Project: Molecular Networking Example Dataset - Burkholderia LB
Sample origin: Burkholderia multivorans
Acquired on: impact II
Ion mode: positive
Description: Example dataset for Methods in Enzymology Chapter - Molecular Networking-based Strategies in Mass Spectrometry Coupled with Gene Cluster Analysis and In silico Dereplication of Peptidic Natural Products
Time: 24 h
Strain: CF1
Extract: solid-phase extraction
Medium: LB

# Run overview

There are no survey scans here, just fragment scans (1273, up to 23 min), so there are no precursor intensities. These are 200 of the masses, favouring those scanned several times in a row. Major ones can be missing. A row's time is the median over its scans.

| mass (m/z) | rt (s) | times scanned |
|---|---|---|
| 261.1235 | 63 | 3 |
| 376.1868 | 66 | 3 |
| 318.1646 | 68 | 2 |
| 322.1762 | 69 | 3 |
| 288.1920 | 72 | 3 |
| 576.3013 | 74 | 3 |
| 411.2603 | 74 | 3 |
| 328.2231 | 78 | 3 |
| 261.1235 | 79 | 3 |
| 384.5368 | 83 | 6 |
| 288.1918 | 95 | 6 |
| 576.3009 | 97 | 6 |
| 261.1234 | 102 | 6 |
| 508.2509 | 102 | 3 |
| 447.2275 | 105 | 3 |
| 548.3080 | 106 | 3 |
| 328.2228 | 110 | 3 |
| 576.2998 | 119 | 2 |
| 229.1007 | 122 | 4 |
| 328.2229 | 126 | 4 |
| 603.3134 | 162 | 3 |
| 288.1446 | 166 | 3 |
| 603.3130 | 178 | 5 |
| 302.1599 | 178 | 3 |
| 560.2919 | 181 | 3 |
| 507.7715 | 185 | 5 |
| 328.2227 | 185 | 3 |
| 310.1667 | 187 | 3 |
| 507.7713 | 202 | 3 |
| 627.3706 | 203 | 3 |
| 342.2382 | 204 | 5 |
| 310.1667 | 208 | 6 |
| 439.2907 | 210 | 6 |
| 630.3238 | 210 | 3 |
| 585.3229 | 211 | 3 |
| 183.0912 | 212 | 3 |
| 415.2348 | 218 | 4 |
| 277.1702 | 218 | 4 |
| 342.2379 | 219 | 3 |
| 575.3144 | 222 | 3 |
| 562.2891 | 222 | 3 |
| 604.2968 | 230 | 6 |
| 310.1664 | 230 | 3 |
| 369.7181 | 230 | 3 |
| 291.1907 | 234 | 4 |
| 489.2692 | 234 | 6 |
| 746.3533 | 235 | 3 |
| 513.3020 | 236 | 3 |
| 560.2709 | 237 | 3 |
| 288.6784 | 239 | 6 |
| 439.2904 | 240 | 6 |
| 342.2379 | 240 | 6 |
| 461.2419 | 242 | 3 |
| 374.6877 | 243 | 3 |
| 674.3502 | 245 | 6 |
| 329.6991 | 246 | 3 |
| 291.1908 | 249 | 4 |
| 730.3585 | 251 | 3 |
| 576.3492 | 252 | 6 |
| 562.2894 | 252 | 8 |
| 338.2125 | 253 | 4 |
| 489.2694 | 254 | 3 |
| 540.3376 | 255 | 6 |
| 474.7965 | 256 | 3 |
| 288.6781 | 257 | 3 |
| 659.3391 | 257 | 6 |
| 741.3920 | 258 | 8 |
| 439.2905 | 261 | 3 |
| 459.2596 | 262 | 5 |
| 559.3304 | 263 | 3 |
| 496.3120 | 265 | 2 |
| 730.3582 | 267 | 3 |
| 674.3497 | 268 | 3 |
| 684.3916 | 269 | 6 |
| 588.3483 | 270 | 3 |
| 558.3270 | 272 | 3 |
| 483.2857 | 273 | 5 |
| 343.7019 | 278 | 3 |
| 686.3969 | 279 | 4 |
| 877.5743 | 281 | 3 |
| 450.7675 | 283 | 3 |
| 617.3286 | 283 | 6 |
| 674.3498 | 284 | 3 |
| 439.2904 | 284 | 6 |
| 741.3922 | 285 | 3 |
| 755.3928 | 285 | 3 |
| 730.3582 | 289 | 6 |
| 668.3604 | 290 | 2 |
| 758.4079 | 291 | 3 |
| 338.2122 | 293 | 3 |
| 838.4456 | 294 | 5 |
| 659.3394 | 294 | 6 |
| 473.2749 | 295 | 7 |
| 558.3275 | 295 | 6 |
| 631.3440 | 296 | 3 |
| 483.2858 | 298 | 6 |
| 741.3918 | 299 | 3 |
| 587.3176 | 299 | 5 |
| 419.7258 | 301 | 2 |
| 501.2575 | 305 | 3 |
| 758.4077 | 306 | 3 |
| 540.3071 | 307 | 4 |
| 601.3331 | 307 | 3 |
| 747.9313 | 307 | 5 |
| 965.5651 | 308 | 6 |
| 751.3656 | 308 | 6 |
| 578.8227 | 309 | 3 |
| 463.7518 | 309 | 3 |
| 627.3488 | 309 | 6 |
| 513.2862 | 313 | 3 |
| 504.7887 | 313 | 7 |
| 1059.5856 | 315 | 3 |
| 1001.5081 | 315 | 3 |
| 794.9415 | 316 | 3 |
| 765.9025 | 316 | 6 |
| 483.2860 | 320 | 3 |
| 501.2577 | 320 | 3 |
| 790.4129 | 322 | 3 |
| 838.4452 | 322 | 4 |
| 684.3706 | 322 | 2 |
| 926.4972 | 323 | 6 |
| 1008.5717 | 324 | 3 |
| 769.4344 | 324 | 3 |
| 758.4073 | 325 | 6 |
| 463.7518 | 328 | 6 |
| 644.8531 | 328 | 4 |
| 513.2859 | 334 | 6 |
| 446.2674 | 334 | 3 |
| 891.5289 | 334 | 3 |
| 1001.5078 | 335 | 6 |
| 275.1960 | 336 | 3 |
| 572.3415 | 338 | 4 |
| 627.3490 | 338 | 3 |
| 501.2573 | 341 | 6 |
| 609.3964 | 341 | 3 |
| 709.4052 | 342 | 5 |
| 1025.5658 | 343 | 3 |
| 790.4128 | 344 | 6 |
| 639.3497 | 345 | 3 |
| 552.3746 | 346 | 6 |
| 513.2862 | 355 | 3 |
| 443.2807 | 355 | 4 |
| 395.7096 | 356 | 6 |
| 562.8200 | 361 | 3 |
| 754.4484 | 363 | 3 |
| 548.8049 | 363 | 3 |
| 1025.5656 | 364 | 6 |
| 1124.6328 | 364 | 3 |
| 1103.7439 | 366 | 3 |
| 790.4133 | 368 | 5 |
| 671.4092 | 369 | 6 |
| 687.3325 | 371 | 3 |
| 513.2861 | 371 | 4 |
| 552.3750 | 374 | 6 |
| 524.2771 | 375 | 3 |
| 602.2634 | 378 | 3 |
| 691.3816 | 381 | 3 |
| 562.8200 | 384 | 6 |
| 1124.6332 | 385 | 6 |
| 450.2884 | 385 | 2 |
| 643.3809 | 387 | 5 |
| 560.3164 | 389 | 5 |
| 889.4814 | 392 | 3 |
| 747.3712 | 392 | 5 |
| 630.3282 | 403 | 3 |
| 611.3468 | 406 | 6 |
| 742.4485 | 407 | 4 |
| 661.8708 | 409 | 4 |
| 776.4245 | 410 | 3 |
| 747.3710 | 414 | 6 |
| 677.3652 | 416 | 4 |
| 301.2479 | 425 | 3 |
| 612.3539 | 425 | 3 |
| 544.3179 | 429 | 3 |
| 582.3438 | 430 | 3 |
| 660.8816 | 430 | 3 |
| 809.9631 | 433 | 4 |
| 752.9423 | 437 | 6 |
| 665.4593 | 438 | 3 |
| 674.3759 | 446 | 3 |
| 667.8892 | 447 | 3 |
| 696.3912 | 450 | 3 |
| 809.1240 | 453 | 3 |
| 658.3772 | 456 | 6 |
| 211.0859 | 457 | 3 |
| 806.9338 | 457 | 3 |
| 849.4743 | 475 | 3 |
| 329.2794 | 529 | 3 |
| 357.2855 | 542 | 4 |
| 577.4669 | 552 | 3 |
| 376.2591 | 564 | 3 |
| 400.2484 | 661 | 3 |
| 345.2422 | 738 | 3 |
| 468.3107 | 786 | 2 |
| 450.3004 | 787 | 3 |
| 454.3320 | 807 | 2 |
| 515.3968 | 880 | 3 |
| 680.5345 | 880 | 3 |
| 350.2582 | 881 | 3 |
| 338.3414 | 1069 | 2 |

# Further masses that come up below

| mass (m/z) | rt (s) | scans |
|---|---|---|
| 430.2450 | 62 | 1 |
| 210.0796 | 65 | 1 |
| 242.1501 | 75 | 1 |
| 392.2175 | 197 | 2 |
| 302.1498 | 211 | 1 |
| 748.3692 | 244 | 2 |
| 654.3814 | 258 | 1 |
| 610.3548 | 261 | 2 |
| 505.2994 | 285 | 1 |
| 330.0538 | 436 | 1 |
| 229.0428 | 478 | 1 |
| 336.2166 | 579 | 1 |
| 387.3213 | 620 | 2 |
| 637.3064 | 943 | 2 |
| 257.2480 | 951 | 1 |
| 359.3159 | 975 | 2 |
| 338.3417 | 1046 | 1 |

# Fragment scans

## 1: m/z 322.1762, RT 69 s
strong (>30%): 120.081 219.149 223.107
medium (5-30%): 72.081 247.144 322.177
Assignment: [M+H]+ of C16H23N3O4; probably Val-Phe-Gly, CC(C)C(N)C(=O)NC(Cc1ccccc1)C(=O)NCC(=O)O or a near isomer. Likely class: Polypeptides.

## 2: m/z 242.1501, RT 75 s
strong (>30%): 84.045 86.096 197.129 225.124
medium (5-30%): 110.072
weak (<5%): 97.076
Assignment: Tentatively CC(C)CC1NC(=O)C(CCC(N)=O)NC1=O or a related isomer (C11H19N3O3, [M+H]+). Likely class: Carboxylic acids and derivatives.

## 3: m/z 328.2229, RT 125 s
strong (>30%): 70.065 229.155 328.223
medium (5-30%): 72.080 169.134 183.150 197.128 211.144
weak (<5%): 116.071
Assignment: Tentatively Diprotin B, CC(C)CC(NC(=O)C1CCCN1C(=O)C(N)C(C)C)C(=O)O or a related isomer (C16H29N3O4, [M+H]+). Likely class: Carboxylic acids and derivatives.
Possible structures for C16H29N3O4 [M+H]+ (probability): Diprotin B, CC(C)CC(NC(=O)C1CCCN1C(=O)C(N)C(C)C)C(=O)O: 0.30 | CCC(C)C(NC(=O)C1CCCN1C(=O)C(N)C(C)C)C(=O)O: 0.11 | something else: 0.59

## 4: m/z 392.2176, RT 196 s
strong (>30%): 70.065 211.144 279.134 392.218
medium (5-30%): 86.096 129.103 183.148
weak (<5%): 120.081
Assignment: Tentatively Ile-Pro-Tyr, CCC(C)C(N)C(=O)N1CCCC1C(=O)NC(Cc1ccc(O)cc1)C(=O)O or a related isomer (C20H29N3O5, [M+H]+). Likely class: Carboxylic acids and derivatives.
Possible structures for C20H29N3O5 [M+H]+ (probability): Ile-Pro-Tyr, CCC(C)C(N)C(=O)N1CCCC1C(=O)NC(Cc1ccc(O)cc1)C(=O)O: 0.29 | Leu-Pro-Tyr, CC(C)CC(N)C(=O)N1CCCC1C(=O)NC(Cc1ccc(O)cc1)C(=O)O: 0.15 | something else: 0.56

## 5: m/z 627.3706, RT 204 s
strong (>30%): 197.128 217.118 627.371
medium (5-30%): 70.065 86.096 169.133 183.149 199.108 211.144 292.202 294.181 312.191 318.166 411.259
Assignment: Tentatively CCC(C)C(NC(=O)C1CCCN1C(=O)C(N)C(C)C)C(=O)NC(C(=O)N1CCCC1C(=O)NC(C(=O)O)C(C)O)C(C)O or a related isomer (C29H50N6O9, [M+H]+). Likely class: Polypeptides.
Possible structures for C29H50N6O9 [M+H]+ (probability): CCC(C)C(NC(=O)C1CCCN1C(=O)C(N)C(C)C)C(=O)NC(C(=O)N1CCCC1C(=O)NC(C(=O)O)C(C)O)C(C)O: 0.12 | CC(C)CC(NC(=O)C1CCCN1C(=O)C(N)C(C)C)C(=O)NC(C(=O)N1CCCC1C(=O)NC(C(=O)O)C(C)O)C(C)O (in silico): 0.03 | something else: 0.85

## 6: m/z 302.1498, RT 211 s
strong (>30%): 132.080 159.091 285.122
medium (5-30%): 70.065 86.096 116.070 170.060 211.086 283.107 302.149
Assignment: [M+H]+ of C16H19N3O3; probably trp-pro, NC(Cc1c[nH]c2ccccc12)C(=O)N1CCCC1C(=O)O or a near isomer. Likely class: Carboxylic acids and derivatives.

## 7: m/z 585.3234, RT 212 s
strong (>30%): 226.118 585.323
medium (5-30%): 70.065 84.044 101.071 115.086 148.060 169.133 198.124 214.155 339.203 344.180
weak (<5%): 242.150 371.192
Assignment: Tentatively CC(C)CC(NC(=O)C(CCC(N)=O)NC(=O)C1CCCN1C(=O)C(N)C(C)C)C(=O)NC(CCC(=O)O)C(=O)O or a related isomer (C26H44N6O9, [M+H]+). Likely class: Polypeptides.
Possible structures for C26H44N6O9 [M+H]+ (probability): CC(C)CC(NC(=O)C(CCC(N)=O)NC(=O)C1CCCN1C(=O)C(N)C(C)C)C(=O)NC(CCC(=O)O)C(=O)O: 0.13 | something else: 0.87

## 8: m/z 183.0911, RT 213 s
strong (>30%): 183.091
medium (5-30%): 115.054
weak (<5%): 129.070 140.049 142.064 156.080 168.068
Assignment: [M+H]+ of C12H10N2: Harman, Cc1nccc2c1[nH]c1ccccc12. Likely class: Harmala alkaloids.
Possible structures for C12H10N2 [M+H]+ (probability): Harman, Cc1nccc2c1[nH]c1ccccc12: 0.93 | something else: 0.07

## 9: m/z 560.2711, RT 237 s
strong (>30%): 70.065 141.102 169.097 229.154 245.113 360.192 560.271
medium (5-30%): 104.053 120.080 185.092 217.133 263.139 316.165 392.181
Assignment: [M+H]+ of C27H37N5O8; probably CC(N)C(=O)N1CCCC1C(=O)NC(Cc1ccccc1)C(=O)N1CCCC1C(=O)NC(CCC(=O)O)C(=O)O or a near isomer.

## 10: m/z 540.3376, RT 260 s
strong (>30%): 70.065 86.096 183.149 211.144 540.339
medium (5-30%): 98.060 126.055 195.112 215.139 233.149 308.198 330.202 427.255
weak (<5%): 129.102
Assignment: Tentatively CCC(C)C(N)C(=O)N1CCCC1C(=O)N1CCCC1C(=O)NC(CC(C)C)C(=O)NC(C(=O)O)C(C)O or a related isomer (C26H45N5O7, [M+H]+). Likely class: Polypeptides.
Possible structures for C26H45N5O7 [M+H]+ (probability): CCC(C)C(N)C(=O)N1CCCC1C(=O)N1CCCC1C(=O)NC(CC(C)C)C(=O)NC(C(=O)O)C(C)O: 0.28 | CCC(C)C(N)C(=O)N1CCCC1C(=O)N1CCCC1C(=O)NC(C(=O)NC(C(=O)O)C(C)O)C(C)CC (in silico): 0.03 | CC(C)CC(N)C(=O)N1CCCC1C(=O)N1CCCC1C(=O)NC(CC(C)C)C(=O)NC(C(=O)O)C(C)O (in silico): 0.03 | something else: 0.66

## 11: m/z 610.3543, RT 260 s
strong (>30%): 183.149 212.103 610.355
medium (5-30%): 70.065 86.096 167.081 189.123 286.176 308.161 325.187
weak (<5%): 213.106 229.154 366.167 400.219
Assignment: Tentatively CCC(C)C(N)C(=O)N1CCCC1C(=O)NC(CC(N)=O)C(=O)N1CCCC1C(=O)NC(C(=O)NCC(=O)O)C(C)CC or a related isomer (C28H47N7O8, [M+H]+).

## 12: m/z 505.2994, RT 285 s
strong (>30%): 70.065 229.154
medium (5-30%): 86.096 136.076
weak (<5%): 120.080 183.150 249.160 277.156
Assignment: Tentatively CCC(C)C(NC(=O)C1CCCN1C(=O)C(NC(=O)C(N)Cc1ccc(O)cc1)C(C)CC)C(=O)O or a related isomer (C26H40N4O6, [M+H]+).

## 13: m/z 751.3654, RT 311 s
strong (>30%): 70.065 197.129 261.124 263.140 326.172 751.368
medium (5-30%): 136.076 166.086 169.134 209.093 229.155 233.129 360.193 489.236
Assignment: [M+H]+ of C38H50N6O10; probably CC(C)C(NC(=O)C1CCCN1C(=O)C(N)Cc1ccc(O)cc1)C(=O)NC(CCC(=O)O)C(=O)N1CCCC1C(=O)NC(Cc1ccccc1)C(=O)O or a near isomer.

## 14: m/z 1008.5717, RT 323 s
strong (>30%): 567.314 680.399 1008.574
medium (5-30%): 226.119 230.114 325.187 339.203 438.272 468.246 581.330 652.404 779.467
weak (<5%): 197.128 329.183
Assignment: Tentatively CCC(C)C(NC(=O)C(CCC(=O)O)NC(=O)C(CC(C)C)NC(=O)C(CCC(N)=O)NC(=O)C1CCCN1C(=O)C(N)C(C)C)C(=O)NC(C(=O)N1CCCC1C(=O)NC(CC(N)=O)C(=O)O)C(C)C or a related isomer (C46H77N11O14, [M+H]+).
Possible structures for C46H77N11O14 [M+H]+ (probability): CCC(C)C(NC(=O)C(CCC(=O)O)NC(=O)C(CC(C)C)NC(=O)C(CCC(N)=O)NC(=O)C1CCCN1C(=O)C(N)C(C)C)C(=O)NC(C(=O)N1CCCC1C(=O)NC(CC(N)=O)C(=O)O)C(C)C: 0.26 | something else: 0.74

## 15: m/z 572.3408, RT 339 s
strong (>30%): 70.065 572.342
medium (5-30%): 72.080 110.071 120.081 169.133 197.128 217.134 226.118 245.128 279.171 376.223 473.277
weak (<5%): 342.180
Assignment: Tentatively CC(C)CC(NC(=O)C(Cc1ccccc1)NC(=O)C1CCCN1C(=O)C1CCCN1C(=O)C(N)C(C)C)C(=O)O or a related isomer (C30H45N5O6, [M+H]+). Likely class: Polypeptides.

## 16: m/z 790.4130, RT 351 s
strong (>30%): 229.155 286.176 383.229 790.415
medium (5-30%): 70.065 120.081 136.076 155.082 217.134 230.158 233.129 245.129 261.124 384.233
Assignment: [M+H]+ of C41H55N7O9; probably CCC(C)C(NC(=O)C1CCCN1C(=O)CNC(=O)C1CCCN1C(=O)C(Cc1ccccc1)NC(=O)C1CCCN1C(=O)C(N)Cc1ccc(O)cc1)C(=O)O or a near isomer.

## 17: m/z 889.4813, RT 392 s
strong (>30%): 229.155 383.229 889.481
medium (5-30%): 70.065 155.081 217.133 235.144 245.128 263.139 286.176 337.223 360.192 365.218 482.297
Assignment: Tentatively CCC(C)C(NC(=O)C1CCCN1C(=O)CNC(=O)C1CCCN1C(=O)C(Cc1ccccc1)NC(=O)C1CCCN1C(=O)C(Cc1ccc(O)cc1)NC(=O)C(N)C(C)C)C(=O)O or a related isomer (C46H64N8O10, [M+H]+). Likely class: Carboxylic acids and derivatives.
Possible structures for C46H64N8O10 [M+H]+ (probability): CCC(C)C(NC(=O)C1CCCN1C(=O)CNC(=O)C1CCCN1C(=O)C(Cc1ccccc1)NC(=O)C1CCCN1C(=O)C(Cc1ccc(O)cc1)NC(=O)C(N)C(C)C)C(=O)O: 0.37 | CCC(C)C(NC(=O)C1CCCN1C(=O)CNC(=O)C1CCCN1C(=O)C(Cc1ccccc1)NC(=O)C1CCCN1C(=O)C(NC(=O)C(N)Cc1ccc(O)cc1)C(C)C)C(=O)O (in silico): 0.03 | something else: 0.60

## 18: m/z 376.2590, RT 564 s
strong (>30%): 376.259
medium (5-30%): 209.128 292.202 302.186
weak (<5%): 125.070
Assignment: Likely CC(C)(C)C(=O)Nc1cc(NC(=O)C(C)(C)C)cc(NC(=O)C(C)(C)C)c1 (C21H33N3O3, [M+H]+). Likely class: Benzene and substituted derivatives.
Possible structures for C21H33N3O3 [M+H]+ (probability): CC(C)(C)C(=O)Nc1cc(NC(=O)C(C)(C)C)cc(NC(=O)C(C)(C)C)c1: 0.72 | something else: 0.28

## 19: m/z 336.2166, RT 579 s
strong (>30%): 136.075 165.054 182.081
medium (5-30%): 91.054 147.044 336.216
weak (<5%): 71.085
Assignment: Putatively C10:0 N-Acyl Tyrosine (C19H29NO4, [M+H]+): Oc1ccc(CC(NC(=O)CCCCCCCCC)C(=O)O)cc1. (Carboxylic acids and derivatives)

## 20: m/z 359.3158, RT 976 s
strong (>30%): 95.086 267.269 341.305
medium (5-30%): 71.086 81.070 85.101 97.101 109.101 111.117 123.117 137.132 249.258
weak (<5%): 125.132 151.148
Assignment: [M+H]+ of C21H42O4. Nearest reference: MG 18:0; the fit is partial. Branching and the place of the chain on the backbone are not determined. Compound class: monoacylglycerol.

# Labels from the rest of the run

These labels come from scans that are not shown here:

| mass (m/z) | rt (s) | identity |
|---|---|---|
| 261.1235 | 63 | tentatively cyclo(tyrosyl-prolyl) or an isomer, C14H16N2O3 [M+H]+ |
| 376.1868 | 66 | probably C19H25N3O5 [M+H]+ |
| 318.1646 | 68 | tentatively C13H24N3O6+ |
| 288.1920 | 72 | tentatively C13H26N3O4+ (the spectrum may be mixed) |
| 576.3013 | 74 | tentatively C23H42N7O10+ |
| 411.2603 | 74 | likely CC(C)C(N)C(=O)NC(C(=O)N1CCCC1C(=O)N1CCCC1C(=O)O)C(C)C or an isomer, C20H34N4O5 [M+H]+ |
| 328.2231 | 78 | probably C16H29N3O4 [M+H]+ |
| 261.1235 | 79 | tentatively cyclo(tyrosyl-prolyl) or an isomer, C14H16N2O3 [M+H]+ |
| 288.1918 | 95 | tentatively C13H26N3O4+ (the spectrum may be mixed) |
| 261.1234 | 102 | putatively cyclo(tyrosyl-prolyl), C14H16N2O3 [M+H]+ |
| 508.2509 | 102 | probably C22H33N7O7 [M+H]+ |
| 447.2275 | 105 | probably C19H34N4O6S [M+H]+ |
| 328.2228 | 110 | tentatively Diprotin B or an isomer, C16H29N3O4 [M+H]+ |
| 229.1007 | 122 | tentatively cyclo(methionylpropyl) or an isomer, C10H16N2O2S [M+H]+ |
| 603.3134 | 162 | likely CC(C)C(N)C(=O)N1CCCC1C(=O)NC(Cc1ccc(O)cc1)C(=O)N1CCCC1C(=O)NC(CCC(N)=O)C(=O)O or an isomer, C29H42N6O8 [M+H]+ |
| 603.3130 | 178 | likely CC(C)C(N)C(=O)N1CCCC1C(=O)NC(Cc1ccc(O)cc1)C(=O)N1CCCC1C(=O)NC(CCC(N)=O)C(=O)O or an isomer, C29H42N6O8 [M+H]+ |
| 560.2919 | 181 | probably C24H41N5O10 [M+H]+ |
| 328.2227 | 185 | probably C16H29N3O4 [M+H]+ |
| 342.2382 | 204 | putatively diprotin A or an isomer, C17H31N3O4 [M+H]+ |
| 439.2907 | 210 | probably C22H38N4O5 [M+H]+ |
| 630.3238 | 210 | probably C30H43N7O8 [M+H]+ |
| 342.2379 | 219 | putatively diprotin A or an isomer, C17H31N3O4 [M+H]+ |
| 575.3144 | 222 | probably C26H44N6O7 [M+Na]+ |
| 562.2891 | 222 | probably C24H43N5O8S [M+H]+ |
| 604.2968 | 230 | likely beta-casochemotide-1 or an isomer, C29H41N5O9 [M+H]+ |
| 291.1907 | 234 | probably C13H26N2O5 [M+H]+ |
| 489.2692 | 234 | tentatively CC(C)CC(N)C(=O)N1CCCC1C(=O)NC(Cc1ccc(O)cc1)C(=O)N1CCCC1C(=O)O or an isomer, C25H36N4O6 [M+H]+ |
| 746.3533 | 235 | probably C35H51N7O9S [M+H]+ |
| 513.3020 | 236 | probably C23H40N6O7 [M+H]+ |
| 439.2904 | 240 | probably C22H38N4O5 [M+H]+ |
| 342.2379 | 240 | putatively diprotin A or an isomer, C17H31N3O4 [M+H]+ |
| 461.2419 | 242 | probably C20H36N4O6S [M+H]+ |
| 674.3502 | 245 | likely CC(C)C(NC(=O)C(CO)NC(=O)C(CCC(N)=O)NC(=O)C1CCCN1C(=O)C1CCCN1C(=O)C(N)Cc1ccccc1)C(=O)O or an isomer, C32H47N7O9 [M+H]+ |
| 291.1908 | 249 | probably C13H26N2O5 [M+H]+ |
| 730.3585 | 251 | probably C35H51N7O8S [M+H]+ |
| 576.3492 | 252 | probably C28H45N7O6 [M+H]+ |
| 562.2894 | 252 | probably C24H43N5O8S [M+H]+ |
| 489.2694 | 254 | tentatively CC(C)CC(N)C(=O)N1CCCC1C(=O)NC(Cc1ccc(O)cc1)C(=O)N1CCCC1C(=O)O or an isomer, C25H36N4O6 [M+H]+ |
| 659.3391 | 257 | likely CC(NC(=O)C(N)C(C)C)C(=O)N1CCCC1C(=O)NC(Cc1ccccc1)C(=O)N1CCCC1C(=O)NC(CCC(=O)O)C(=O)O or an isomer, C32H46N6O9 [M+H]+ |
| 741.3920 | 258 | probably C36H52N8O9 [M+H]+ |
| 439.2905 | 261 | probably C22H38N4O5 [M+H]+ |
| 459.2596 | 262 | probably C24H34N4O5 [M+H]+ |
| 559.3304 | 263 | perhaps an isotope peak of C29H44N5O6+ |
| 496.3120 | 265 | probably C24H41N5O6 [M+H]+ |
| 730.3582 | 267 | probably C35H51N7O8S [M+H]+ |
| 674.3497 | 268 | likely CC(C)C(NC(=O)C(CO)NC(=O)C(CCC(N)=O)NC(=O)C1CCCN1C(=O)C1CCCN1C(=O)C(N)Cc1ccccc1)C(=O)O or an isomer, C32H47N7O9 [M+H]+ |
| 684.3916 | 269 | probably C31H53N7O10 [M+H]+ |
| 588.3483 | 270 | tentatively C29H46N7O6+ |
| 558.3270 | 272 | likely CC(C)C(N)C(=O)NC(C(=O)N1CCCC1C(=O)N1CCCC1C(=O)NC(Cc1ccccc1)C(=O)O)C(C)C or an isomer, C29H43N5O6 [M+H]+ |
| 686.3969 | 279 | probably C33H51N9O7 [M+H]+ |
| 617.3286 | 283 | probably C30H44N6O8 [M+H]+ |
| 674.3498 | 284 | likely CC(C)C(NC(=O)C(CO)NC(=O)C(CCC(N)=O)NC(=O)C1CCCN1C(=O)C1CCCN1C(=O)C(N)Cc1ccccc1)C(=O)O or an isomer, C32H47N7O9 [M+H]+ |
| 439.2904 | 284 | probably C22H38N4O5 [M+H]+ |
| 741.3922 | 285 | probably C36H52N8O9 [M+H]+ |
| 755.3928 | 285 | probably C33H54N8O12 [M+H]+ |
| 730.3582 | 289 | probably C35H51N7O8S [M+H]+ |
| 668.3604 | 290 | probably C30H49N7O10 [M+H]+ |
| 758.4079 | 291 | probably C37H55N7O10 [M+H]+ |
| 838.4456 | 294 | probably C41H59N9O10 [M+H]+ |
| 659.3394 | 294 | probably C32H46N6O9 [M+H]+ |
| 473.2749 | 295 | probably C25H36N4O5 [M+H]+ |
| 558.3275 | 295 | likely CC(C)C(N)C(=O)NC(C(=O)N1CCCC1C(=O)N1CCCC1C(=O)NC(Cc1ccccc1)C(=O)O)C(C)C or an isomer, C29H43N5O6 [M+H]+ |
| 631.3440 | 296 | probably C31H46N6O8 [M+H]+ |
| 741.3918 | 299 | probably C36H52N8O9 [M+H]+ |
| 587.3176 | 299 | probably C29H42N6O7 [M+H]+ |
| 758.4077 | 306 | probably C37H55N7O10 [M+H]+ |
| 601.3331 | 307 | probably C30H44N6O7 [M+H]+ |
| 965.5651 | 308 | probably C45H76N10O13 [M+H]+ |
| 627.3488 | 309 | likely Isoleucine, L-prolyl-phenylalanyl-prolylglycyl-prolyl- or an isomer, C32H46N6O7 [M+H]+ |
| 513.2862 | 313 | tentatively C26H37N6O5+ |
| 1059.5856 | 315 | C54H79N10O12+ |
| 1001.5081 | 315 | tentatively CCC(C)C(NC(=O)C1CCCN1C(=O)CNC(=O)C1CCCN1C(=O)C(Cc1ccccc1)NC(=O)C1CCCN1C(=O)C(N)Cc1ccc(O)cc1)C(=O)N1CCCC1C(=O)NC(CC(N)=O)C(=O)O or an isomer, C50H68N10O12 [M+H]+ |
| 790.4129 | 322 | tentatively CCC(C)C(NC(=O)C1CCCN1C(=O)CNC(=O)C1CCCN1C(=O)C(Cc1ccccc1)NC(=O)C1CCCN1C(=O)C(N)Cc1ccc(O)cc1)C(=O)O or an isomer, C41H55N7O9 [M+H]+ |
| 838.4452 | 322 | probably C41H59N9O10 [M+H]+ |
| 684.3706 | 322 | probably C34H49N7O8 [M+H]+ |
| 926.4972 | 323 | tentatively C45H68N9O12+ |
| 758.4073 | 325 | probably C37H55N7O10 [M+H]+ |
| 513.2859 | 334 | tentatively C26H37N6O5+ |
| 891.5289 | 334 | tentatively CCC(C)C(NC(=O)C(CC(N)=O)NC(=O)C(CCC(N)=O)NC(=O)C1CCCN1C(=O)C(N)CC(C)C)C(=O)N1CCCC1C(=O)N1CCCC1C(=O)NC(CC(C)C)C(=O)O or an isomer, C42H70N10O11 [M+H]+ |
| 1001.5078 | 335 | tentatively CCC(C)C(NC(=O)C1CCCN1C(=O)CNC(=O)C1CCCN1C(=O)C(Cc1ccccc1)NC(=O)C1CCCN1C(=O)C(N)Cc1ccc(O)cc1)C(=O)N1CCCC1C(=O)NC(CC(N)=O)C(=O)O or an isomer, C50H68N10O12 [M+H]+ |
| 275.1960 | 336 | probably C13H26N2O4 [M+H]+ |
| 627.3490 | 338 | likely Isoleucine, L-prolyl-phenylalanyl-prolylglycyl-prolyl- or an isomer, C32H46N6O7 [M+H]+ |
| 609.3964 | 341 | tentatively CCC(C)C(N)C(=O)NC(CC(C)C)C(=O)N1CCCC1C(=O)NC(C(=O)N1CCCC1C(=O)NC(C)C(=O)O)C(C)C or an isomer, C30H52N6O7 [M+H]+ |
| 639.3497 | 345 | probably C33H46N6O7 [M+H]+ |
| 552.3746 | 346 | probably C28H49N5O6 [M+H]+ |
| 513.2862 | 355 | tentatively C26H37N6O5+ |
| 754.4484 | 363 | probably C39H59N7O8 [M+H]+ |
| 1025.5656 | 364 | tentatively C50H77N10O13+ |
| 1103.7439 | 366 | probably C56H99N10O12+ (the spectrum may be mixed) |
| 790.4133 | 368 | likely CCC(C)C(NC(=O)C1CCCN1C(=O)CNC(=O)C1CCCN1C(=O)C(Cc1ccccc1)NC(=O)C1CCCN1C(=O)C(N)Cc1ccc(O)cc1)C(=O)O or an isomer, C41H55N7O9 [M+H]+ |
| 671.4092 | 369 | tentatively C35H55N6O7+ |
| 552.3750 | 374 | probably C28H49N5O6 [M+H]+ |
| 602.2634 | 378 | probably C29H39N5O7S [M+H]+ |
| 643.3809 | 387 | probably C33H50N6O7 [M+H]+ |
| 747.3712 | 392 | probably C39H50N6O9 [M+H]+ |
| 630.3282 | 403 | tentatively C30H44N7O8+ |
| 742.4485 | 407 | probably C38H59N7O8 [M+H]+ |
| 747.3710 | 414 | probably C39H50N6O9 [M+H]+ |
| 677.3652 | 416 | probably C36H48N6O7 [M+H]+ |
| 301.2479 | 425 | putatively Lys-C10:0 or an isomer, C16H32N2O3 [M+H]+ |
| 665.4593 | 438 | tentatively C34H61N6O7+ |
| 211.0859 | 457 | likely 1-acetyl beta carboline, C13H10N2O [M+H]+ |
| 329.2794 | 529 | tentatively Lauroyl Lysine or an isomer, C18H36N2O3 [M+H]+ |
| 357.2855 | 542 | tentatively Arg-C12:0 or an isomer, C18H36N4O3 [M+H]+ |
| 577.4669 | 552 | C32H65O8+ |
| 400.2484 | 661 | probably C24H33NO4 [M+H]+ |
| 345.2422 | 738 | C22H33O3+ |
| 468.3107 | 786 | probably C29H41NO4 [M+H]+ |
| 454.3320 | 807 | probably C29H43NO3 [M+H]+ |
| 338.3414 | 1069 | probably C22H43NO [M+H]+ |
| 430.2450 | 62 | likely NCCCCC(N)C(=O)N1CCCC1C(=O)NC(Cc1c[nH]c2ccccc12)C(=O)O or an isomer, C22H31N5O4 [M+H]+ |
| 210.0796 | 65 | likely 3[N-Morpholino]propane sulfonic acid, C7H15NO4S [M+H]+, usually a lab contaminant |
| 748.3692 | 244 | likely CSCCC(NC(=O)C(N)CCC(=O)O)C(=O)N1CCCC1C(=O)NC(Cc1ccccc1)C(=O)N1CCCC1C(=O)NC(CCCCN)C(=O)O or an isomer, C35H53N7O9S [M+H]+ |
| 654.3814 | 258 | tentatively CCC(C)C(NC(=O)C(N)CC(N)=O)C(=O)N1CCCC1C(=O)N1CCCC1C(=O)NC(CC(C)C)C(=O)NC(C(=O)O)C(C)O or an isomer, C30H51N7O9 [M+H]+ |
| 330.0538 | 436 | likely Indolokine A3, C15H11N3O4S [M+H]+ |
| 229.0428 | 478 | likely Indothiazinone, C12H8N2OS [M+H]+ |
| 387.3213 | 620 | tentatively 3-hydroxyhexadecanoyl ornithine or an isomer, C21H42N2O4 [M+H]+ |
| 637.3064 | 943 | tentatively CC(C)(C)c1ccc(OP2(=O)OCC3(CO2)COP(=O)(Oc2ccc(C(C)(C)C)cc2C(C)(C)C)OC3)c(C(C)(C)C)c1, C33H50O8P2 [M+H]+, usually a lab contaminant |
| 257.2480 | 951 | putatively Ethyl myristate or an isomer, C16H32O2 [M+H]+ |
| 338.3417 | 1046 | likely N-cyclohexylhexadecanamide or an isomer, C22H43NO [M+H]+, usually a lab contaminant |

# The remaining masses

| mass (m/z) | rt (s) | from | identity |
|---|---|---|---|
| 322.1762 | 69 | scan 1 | likely Val-Phe-Gly or an isomer, C16H23N3O4 [M+H]+ |
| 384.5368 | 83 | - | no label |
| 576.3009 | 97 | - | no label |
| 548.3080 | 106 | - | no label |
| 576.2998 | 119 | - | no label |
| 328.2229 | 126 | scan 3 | tentatively Diprotin B or an isomer, C16H29N3O4 [M+H]+ |
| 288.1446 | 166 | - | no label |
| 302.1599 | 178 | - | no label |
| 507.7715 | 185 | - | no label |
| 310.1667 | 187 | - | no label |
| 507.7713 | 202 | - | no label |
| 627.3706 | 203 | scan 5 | tentatively CCC(C)C(NC(=O)C1CCCN1C(=O)C(N)C(C)C)C(=O)NC(C(=O)N1CCCC1C(=O)NC(C(=O)O)C(C)O)C(C)O or an isomer, C29H50N6O9 [M+H]+ |
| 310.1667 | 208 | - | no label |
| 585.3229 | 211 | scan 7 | tentatively CC(C)CC(NC(=O)C(CCC(N)=O)NC(=O)C1CCCN1C(=O)C(N)C(C)C)C(=O)NC(CCC(=O)O)C(=O)O or an isomer, C26H44N6O9 [M+H]+ |
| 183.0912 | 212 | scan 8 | Harman, C12H10N2 [M+H]+ |
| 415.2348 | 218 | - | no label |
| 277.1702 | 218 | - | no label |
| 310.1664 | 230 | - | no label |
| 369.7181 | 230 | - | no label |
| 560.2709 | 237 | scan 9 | likely CC(N)C(=O)N1CCCC1C(=O)NC(Cc1ccccc1)C(=O)N1CCCC1C(=O)NC(CCC(=O)O)C(=O)O or an isomer, C27H37N5O8 [M+H]+ |
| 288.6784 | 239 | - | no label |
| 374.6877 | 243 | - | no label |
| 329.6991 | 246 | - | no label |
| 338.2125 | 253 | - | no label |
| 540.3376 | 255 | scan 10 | tentatively CCC(C)C(N)C(=O)N1CCCC1C(=O)N1CCCC1C(=O)NC(CC(C)C)C(=O)NC(C(=O)O)C(C)O or an isomer, C26H45N5O7 [M+H]+ |
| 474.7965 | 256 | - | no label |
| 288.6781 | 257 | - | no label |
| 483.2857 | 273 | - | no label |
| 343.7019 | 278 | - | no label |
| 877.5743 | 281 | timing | probably [2M+H]+ of the molecule that gives 439.2904 (C22H38N4O5) |
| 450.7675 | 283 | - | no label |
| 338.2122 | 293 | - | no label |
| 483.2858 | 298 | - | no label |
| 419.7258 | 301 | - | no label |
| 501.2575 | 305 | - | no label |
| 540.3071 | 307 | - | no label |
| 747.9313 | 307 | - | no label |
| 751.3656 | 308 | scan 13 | likely CC(C)C(NC(=O)C1CCCN1C(=O)C(N)Cc1ccc(O)cc1)C(=O)NC(CCC(=O)O)C(=O)N1CCCC1C(=O)NC(Cc1ccccc1)C(=O)O or an isomer, C38H50N6O10 [M+H]+ |
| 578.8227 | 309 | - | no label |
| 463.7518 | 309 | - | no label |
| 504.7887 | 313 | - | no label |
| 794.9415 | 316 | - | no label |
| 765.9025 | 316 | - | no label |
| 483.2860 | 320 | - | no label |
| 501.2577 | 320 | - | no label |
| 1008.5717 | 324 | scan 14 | tentatively CCC(C)C(NC(=O)C(CCC(=O)O)NC(=O)C(CC(C)C)NC(=O)C(CCC(N)=O)NC(=O)C1CCCN1C(=O)C(N)C(C)C)C(=O)NC(C(=O)N1CCCC1C(=O)NC(CC(N)=O)C(=O)O)C(C)C or an isomer, C46H77N11O14 [M+H]+ |
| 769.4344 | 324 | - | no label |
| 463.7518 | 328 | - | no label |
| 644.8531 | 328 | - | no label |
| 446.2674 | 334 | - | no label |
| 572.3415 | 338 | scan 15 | tentatively CC(C)CC(NC(=O)C(Cc1ccccc1)NC(=O)C1CCCN1C(=O)C1CCCN1C(=O)C(N)C(C)C)C(=O)O or an isomer, C30H45N5O6 [M+H]+ |
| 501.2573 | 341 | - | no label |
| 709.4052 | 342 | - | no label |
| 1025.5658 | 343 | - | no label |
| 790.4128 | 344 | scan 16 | likely CCC(C)C(NC(=O)C1CCCN1C(=O)CNC(=O)C1CCCN1C(=O)C(Cc1ccccc1)NC(=O)C1CCCN1C(=O)C(N)Cc1ccc(O)cc1)C(=O)O or an isomer, C41H55N7O9 [M+H]+ |
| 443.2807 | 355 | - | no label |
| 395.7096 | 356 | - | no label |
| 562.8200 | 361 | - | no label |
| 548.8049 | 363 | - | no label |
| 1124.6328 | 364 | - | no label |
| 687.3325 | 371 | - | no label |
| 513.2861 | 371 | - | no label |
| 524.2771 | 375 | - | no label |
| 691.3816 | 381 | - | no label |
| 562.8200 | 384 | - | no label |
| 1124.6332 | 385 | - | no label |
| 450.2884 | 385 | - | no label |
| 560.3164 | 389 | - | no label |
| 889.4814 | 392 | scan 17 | tentatively CCC(C)C(NC(=O)C1CCCN1C(=O)CNC(=O)C1CCCN1C(=O)C(Cc1ccccc1)NC(=O)C1CCCN1C(=O)C(Cc1ccc(O)cc1)NC(=O)C(N)C(C)C)C(=O)O or an isomer, C46H64N8O10 [M+H]+ |
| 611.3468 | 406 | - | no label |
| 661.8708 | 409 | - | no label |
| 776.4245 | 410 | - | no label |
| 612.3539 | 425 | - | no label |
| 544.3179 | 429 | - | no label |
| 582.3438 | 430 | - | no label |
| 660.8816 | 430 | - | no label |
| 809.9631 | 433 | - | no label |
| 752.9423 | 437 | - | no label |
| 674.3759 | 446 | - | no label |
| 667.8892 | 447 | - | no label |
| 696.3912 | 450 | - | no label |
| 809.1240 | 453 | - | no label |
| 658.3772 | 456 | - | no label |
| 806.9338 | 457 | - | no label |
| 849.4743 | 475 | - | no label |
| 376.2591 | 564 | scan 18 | likely CC(C)(C)C(=O)Nc1cc(NC(=O)C(C)(C)C)cc(NC(=O)C(C)(C)C)c1, C21H33N3O3 [M+H]+, usually a lab contaminant |
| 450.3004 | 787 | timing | probably [M+H-H2O]+ of the molecule that gives 468.3107 (C29H41NO4) |
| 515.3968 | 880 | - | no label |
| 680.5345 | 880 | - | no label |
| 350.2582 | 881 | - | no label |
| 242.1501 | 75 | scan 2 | tentatively CC(C)CC1NC(=O)C(CCC(N)=O)NC1=O or an isomer, C11H19N3O3 [M+H]+ |
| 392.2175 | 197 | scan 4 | tentatively Ile-Pro-Tyr or an isomer, C20H29N3O5 [M+H]+ |
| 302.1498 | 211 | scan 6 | likely trp-pro or an isomer, C16H19N3O3 [M+H]+ |
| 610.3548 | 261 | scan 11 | tentatively CCC(C)C(N)C(=O)N1CCCC1C(=O)NC(CC(N)=O)C(=O)N1CCCC1C(=O)NC(C(=O)NCC(=O)O)C(C)CC or an isomer, C28H47N7O8 [M+H]+ |
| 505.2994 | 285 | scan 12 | tentatively CCC(C)C(NC(=O)C1CCCN1C(=O)C(NC(=O)C(N)Cc1ccc(O)cc1)C(C)CC)C(=O)O or an isomer, C26H40N4O6 [M+H]+ |
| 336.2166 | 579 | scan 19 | putatively C10:0 N-Acyl Tyrosine, C19H29NO4 [M+H]+ |
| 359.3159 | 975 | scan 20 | tentatively MG 18:0 or an isomer, C21H42O4 [M+H]+ |

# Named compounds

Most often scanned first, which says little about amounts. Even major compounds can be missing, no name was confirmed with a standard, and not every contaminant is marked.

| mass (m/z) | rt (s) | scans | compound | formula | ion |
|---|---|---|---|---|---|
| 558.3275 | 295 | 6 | likely CC(C)C(N)C(=O)NC(C(=O)N1CCCC1C(=O)N1CCCC1C(=O)NC(Cc1ccccc1)C(=O)O)C(C)C or an isomer | C29H43N5O6 | [M+H]+ |
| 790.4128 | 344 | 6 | likely CCC(C)C(NC(=O)C1CCCN1C(=O)CNC(=O)C1CCCN1C(=O)C(Cc1ccccc1)NC(=O)C1CCCN1C(=O)C(N)Cc1ccc(O)cc1)C(=O)O or an isomer | C41H55N7O9 | [M+H]+ |
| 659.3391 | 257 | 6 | likely CC(NC(=O)C(N)C(C)C)C(=O)N1CCCC1C(=O)NC(Cc1ccccc1)C(=O)N1CCCC1C(=O)NC(CCC(=O)O)C(=O)O or an isomer | C32H46N6O9 | [M+H]+ |
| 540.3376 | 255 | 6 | tentatively CCC(C)C(N)C(=O)N1CCCC1C(=O)N1CCCC1C(=O)NC(CC(C)C)C(=O)NC(C(=O)O)C(C)O or an isomer | C26H45N5O7 | [M+H]+ |
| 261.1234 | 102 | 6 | putatively cyclo(tyrosyl-prolyl) | C14H16N2O3 | [M+H]+ |
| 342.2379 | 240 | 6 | putatively diprotin A or an isomer | C17H31N3O4 | [M+H]+ |
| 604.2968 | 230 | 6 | likely beta-casochemotide-1 or an isomer | C29H41N5O9 | [M+H]+ |
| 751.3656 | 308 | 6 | likely CC(C)C(NC(=O)C1CCCN1C(=O)C(N)Cc1ccc(O)cc1)C(=O)NC(CCC(=O)O)C(=O)N1CCCC1C(=O)NC(Cc1ccccc1)C(=O)O or an isomer | C38H50N6O10 | [M+H]+ |
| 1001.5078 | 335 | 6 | tentatively CCC(C)C(NC(=O)C1CCCN1C(=O)CNC(=O)C1CCCN1C(=O)C(Cc1ccccc1)NC(=O)C1CCCN1C(=O)C(N)Cc1ccc(O)cc1)C(=O)N1CCCC1C(=O)NC(CC(N)=O)C(=O)O or an isomer | C50H68N10O12 | [M+H]+ |
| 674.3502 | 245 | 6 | likely CC(C)C(NC(=O)C(CO)NC(=O)C(CCC(N)=O)NC(=O)C1CCCN1C(=O)C1CCCN1C(=O)C(N)Cc1ccccc1)C(=O)O or an isomer | C32H47N7O9 | [M+H]+ |
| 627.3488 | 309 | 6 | likely Isoleucine, L-prolyl-phenylalanyl-prolylglycyl-prolyl- or an isomer | C32H46N6O7 | [M+H]+ |
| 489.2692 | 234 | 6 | tentatively CC(C)CC(N)C(=O)N1CCCC1C(=O)NC(Cc1ccc(O)cc1)C(=O)N1CCCC1C(=O)O or an isomer | C25H36N4O6 | [M+H]+ |
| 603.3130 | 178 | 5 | likely CC(C)C(N)C(=O)N1CCCC1C(=O)NC(Cc1ccc(O)cc1)C(=O)N1CCCC1C(=O)NC(CCC(N)=O)C(=O)O or an isomer | C29H42N6O8 | [M+H]+ |
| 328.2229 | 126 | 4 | tentatively Diprotin B or an isomer | C16H29N3O4 | [M+H]+ |
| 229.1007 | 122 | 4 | tentatively cyclo(methionylpropyl) or an isomer | C10H16N2O2S | [M+H]+ |
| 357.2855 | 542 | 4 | tentatively Arg-C12:0 or an isomer | C18H36N4O3 | [M+H]+ |
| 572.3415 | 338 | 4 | tentatively CC(C)CC(NC(=O)C(Cc1ccccc1)NC(=O)C1CCCN1C(=O)C1CCCN1C(=O)C(N)C(C)C)C(=O)O or an isomer | C30H45N5O6 | [M+H]+ |
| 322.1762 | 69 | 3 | likely Val-Phe-Gly or an isomer | C16H23N3O4 | [M+H]+ |
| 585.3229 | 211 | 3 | tentatively CC(C)CC(NC(=O)C(CCC(N)=O)NC(=O)C1CCCN1C(=O)C(N)C(C)C)C(=O)NC(CCC(=O)O)C(=O)O or an isomer | C26H44N6O9 | [M+H]+ |
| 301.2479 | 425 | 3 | putatively Lys-C10:0 or an isomer | C16H32N2O3 | [M+H]+ |
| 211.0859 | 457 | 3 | likely 1-acetyl beta carboline | C13H10N2O | [M+H]+ |
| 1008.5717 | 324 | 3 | tentatively CCC(C)C(NC(=O)C(CCC(=O)O)NC(=O)C(CC(C)C)NC(=O)C(CCC(N)=O)NC(=O)C1CCCN1C(=O)C(N)C(C)C)C(=O)NC(C(=O)N1CCCC1C(=O)NC(CC(N)=O)C(=O)O)C(C)C or an isomer | C46H77N11O14 | [M+H]+ |
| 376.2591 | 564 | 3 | likely CC(C)(C)C(=O)Nc1cc(NC(=O)C(C)(C)C)cc(NC(=O)C(C)(C)C)c1, usually a lab contaminant | C21H33N3O3 | [M+H]+ |
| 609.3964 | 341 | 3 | tentatively CCC(C)C(N)C(=O)NC(CC(C)C)C(=O)N1CCCC1C(=O)NC(C(=O)N1CCCC1C(=O)NC(C)C(=O)O)C(C)C or an isomer | C30H52N6O7 | [M+H]+ |
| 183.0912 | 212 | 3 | Harman | C12H10N2 | [M+H]+ |
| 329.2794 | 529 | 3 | tentatively Lauroyl Lysine or an isomer | C18H36N2O3 | [M+H]+ |
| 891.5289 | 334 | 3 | tentatively CCC(C)C(NC(=O)C(CC(N)=O)NC(=O)C(CCC(N)=O)NC(=O)C1CCCN1C(=O)C(N)CC(C)C)C(=O)N1CCCC1C(=O)N1CCCC1C(=O)NC(CC(C)C)C(=O)O or an isomer | C42H70N10O11 | [M+H]+ |
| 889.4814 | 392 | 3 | tentatively CCC(C)C(NC(=O)C1CCCN1C(=O)CNC(=O)C1CCCN1C(=O)C(Cc1ccccc1)NC(=O)C1CCCN1C(=O)C(Cc1ccc(O)cc1)NC(=O)C(N)C(C)C)C(=O)O or an isomer | C46H64N8O10 | [M+H]+ |
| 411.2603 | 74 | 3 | likely CC(C)C(N)C(=O)NC(C(=O)N1CCCC1C(=O)N1CCCC1C(=O)O)C(C)C or an isomer | C20H34N4O5 | [M+H]+ |
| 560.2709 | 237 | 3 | likely CC(N)C(=O)N1CCCC1C(=O)NC(Cc1ccccc1)C(=O)N1CCCC1C(=O)NC(CCC(=O)O)C(=O)O or an isomer | C27H37N5O8 | [M+H]+ |
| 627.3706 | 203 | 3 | tentatively CCC(C)C(NC(=O)C1CCCN1C(=O)C(N)C(C)C)C(=O)NC(C(=O)N1CCCC1C(=O)NC(C(=O)O)C(C)O)C(C)O or an isomer | C29H50N6O9 | [M+H]+ |
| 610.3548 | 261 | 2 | tentatively CCC(C)C(N)C(=O)N1CCCC1C(=O)NC(CC(N)=O)C(=O)N1CCCC1C(=O)NC(C(=O)NCC(=O)O)C(C)CC or an isomer | C28H47N7O8 | [M+H]+ |
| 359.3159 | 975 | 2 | tentatively MG 18:0 or an isomer | C21H42O4 | [M+H]+ |
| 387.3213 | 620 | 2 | tentatively 3-hydroxyhexadecanoyl ornithine or an isomer | C21H42N2O4 | [M+H]+ |
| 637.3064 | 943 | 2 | tentatively CC(C)(C)c1ccc(OP2(=O)OCC3(CO2)COP(=O)(Oc2ccc(C(C)(C)C)cc2C(C)(C)C)OC3)c(C(C)(C)C)c1, usually a lab contaminant | C33H50O8P2 | [M+H]+ |
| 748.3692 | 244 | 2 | likely CSCCC(NC(=O)C(N)CCC(=O)O)C(=O)N1CCCC1C(=O)NC(Cc1ccccc1)C(=O)N1CCCC1C(=O)NC(CCCCN)C(=O)O or an isomer | C35H53N7O9S | [M+H]+ |
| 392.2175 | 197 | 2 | tentatively Ile-Pro-Tyr or an isomer | C20H29N3O5 | [M+H]+ |
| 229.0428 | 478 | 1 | likely Indothiazinone | C12H8N2OS | [M+H]+ |
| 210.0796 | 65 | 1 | likely 3[N-Morpholino]propane sulfonic acid, usually a lab contaminant | C7H15NO4S | [M+H]+ |
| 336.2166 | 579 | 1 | putatively C10:0 N-Acyl Tyrosine | C19H29NO4 | [M+H]+ |
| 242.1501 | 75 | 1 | tentatively CC(C)CC1NC(=O)C(CCC(N)=O)NC1=O or an isomer | C11H19N3O3 | [M+H]+ |
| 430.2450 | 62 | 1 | likely NCCCCC(N)C(=O)N1CCCC1C(=O)NC(Cc1c[nH]c2ccccc12)C(=O)O or an isomer | C22H31N5O4 | [M+H]+ |
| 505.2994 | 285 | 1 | tentatively CCC(C)C(NC(=O)C1CCCN1C(=O)C(NC(=O)C(N)Cc1ccc(O)cc1)C(C)CC)C(=O)O or an isomer | C26H40N4O6 | [M+H]+ |
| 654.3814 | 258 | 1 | tentatively CCC(C)C(NC(=O)C(N)CC(N)=O)C(=O)N1CCCC1C(=O)N1CCCC1C(=O)NC(CC(C)C)C(=O)NC(C(=O)O)C(C)O or an isomer | C30H51N7O9 | [M+H]+ |
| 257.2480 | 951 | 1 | putatively Ethyl myristate or an isomer | C16H32O2 | [M+H]+ |
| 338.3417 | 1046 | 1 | likely N-cyclohexylhexadecanamide or an isomer, usually a lab contaminant | C22H43NO | [M+H]+ |
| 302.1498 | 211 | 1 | likely trp-pro or an isomer | C16H19N3O3 | [M+H]+ |
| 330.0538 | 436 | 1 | likely Indolokine A3 | C15H11N3O4S | [M+H]+ |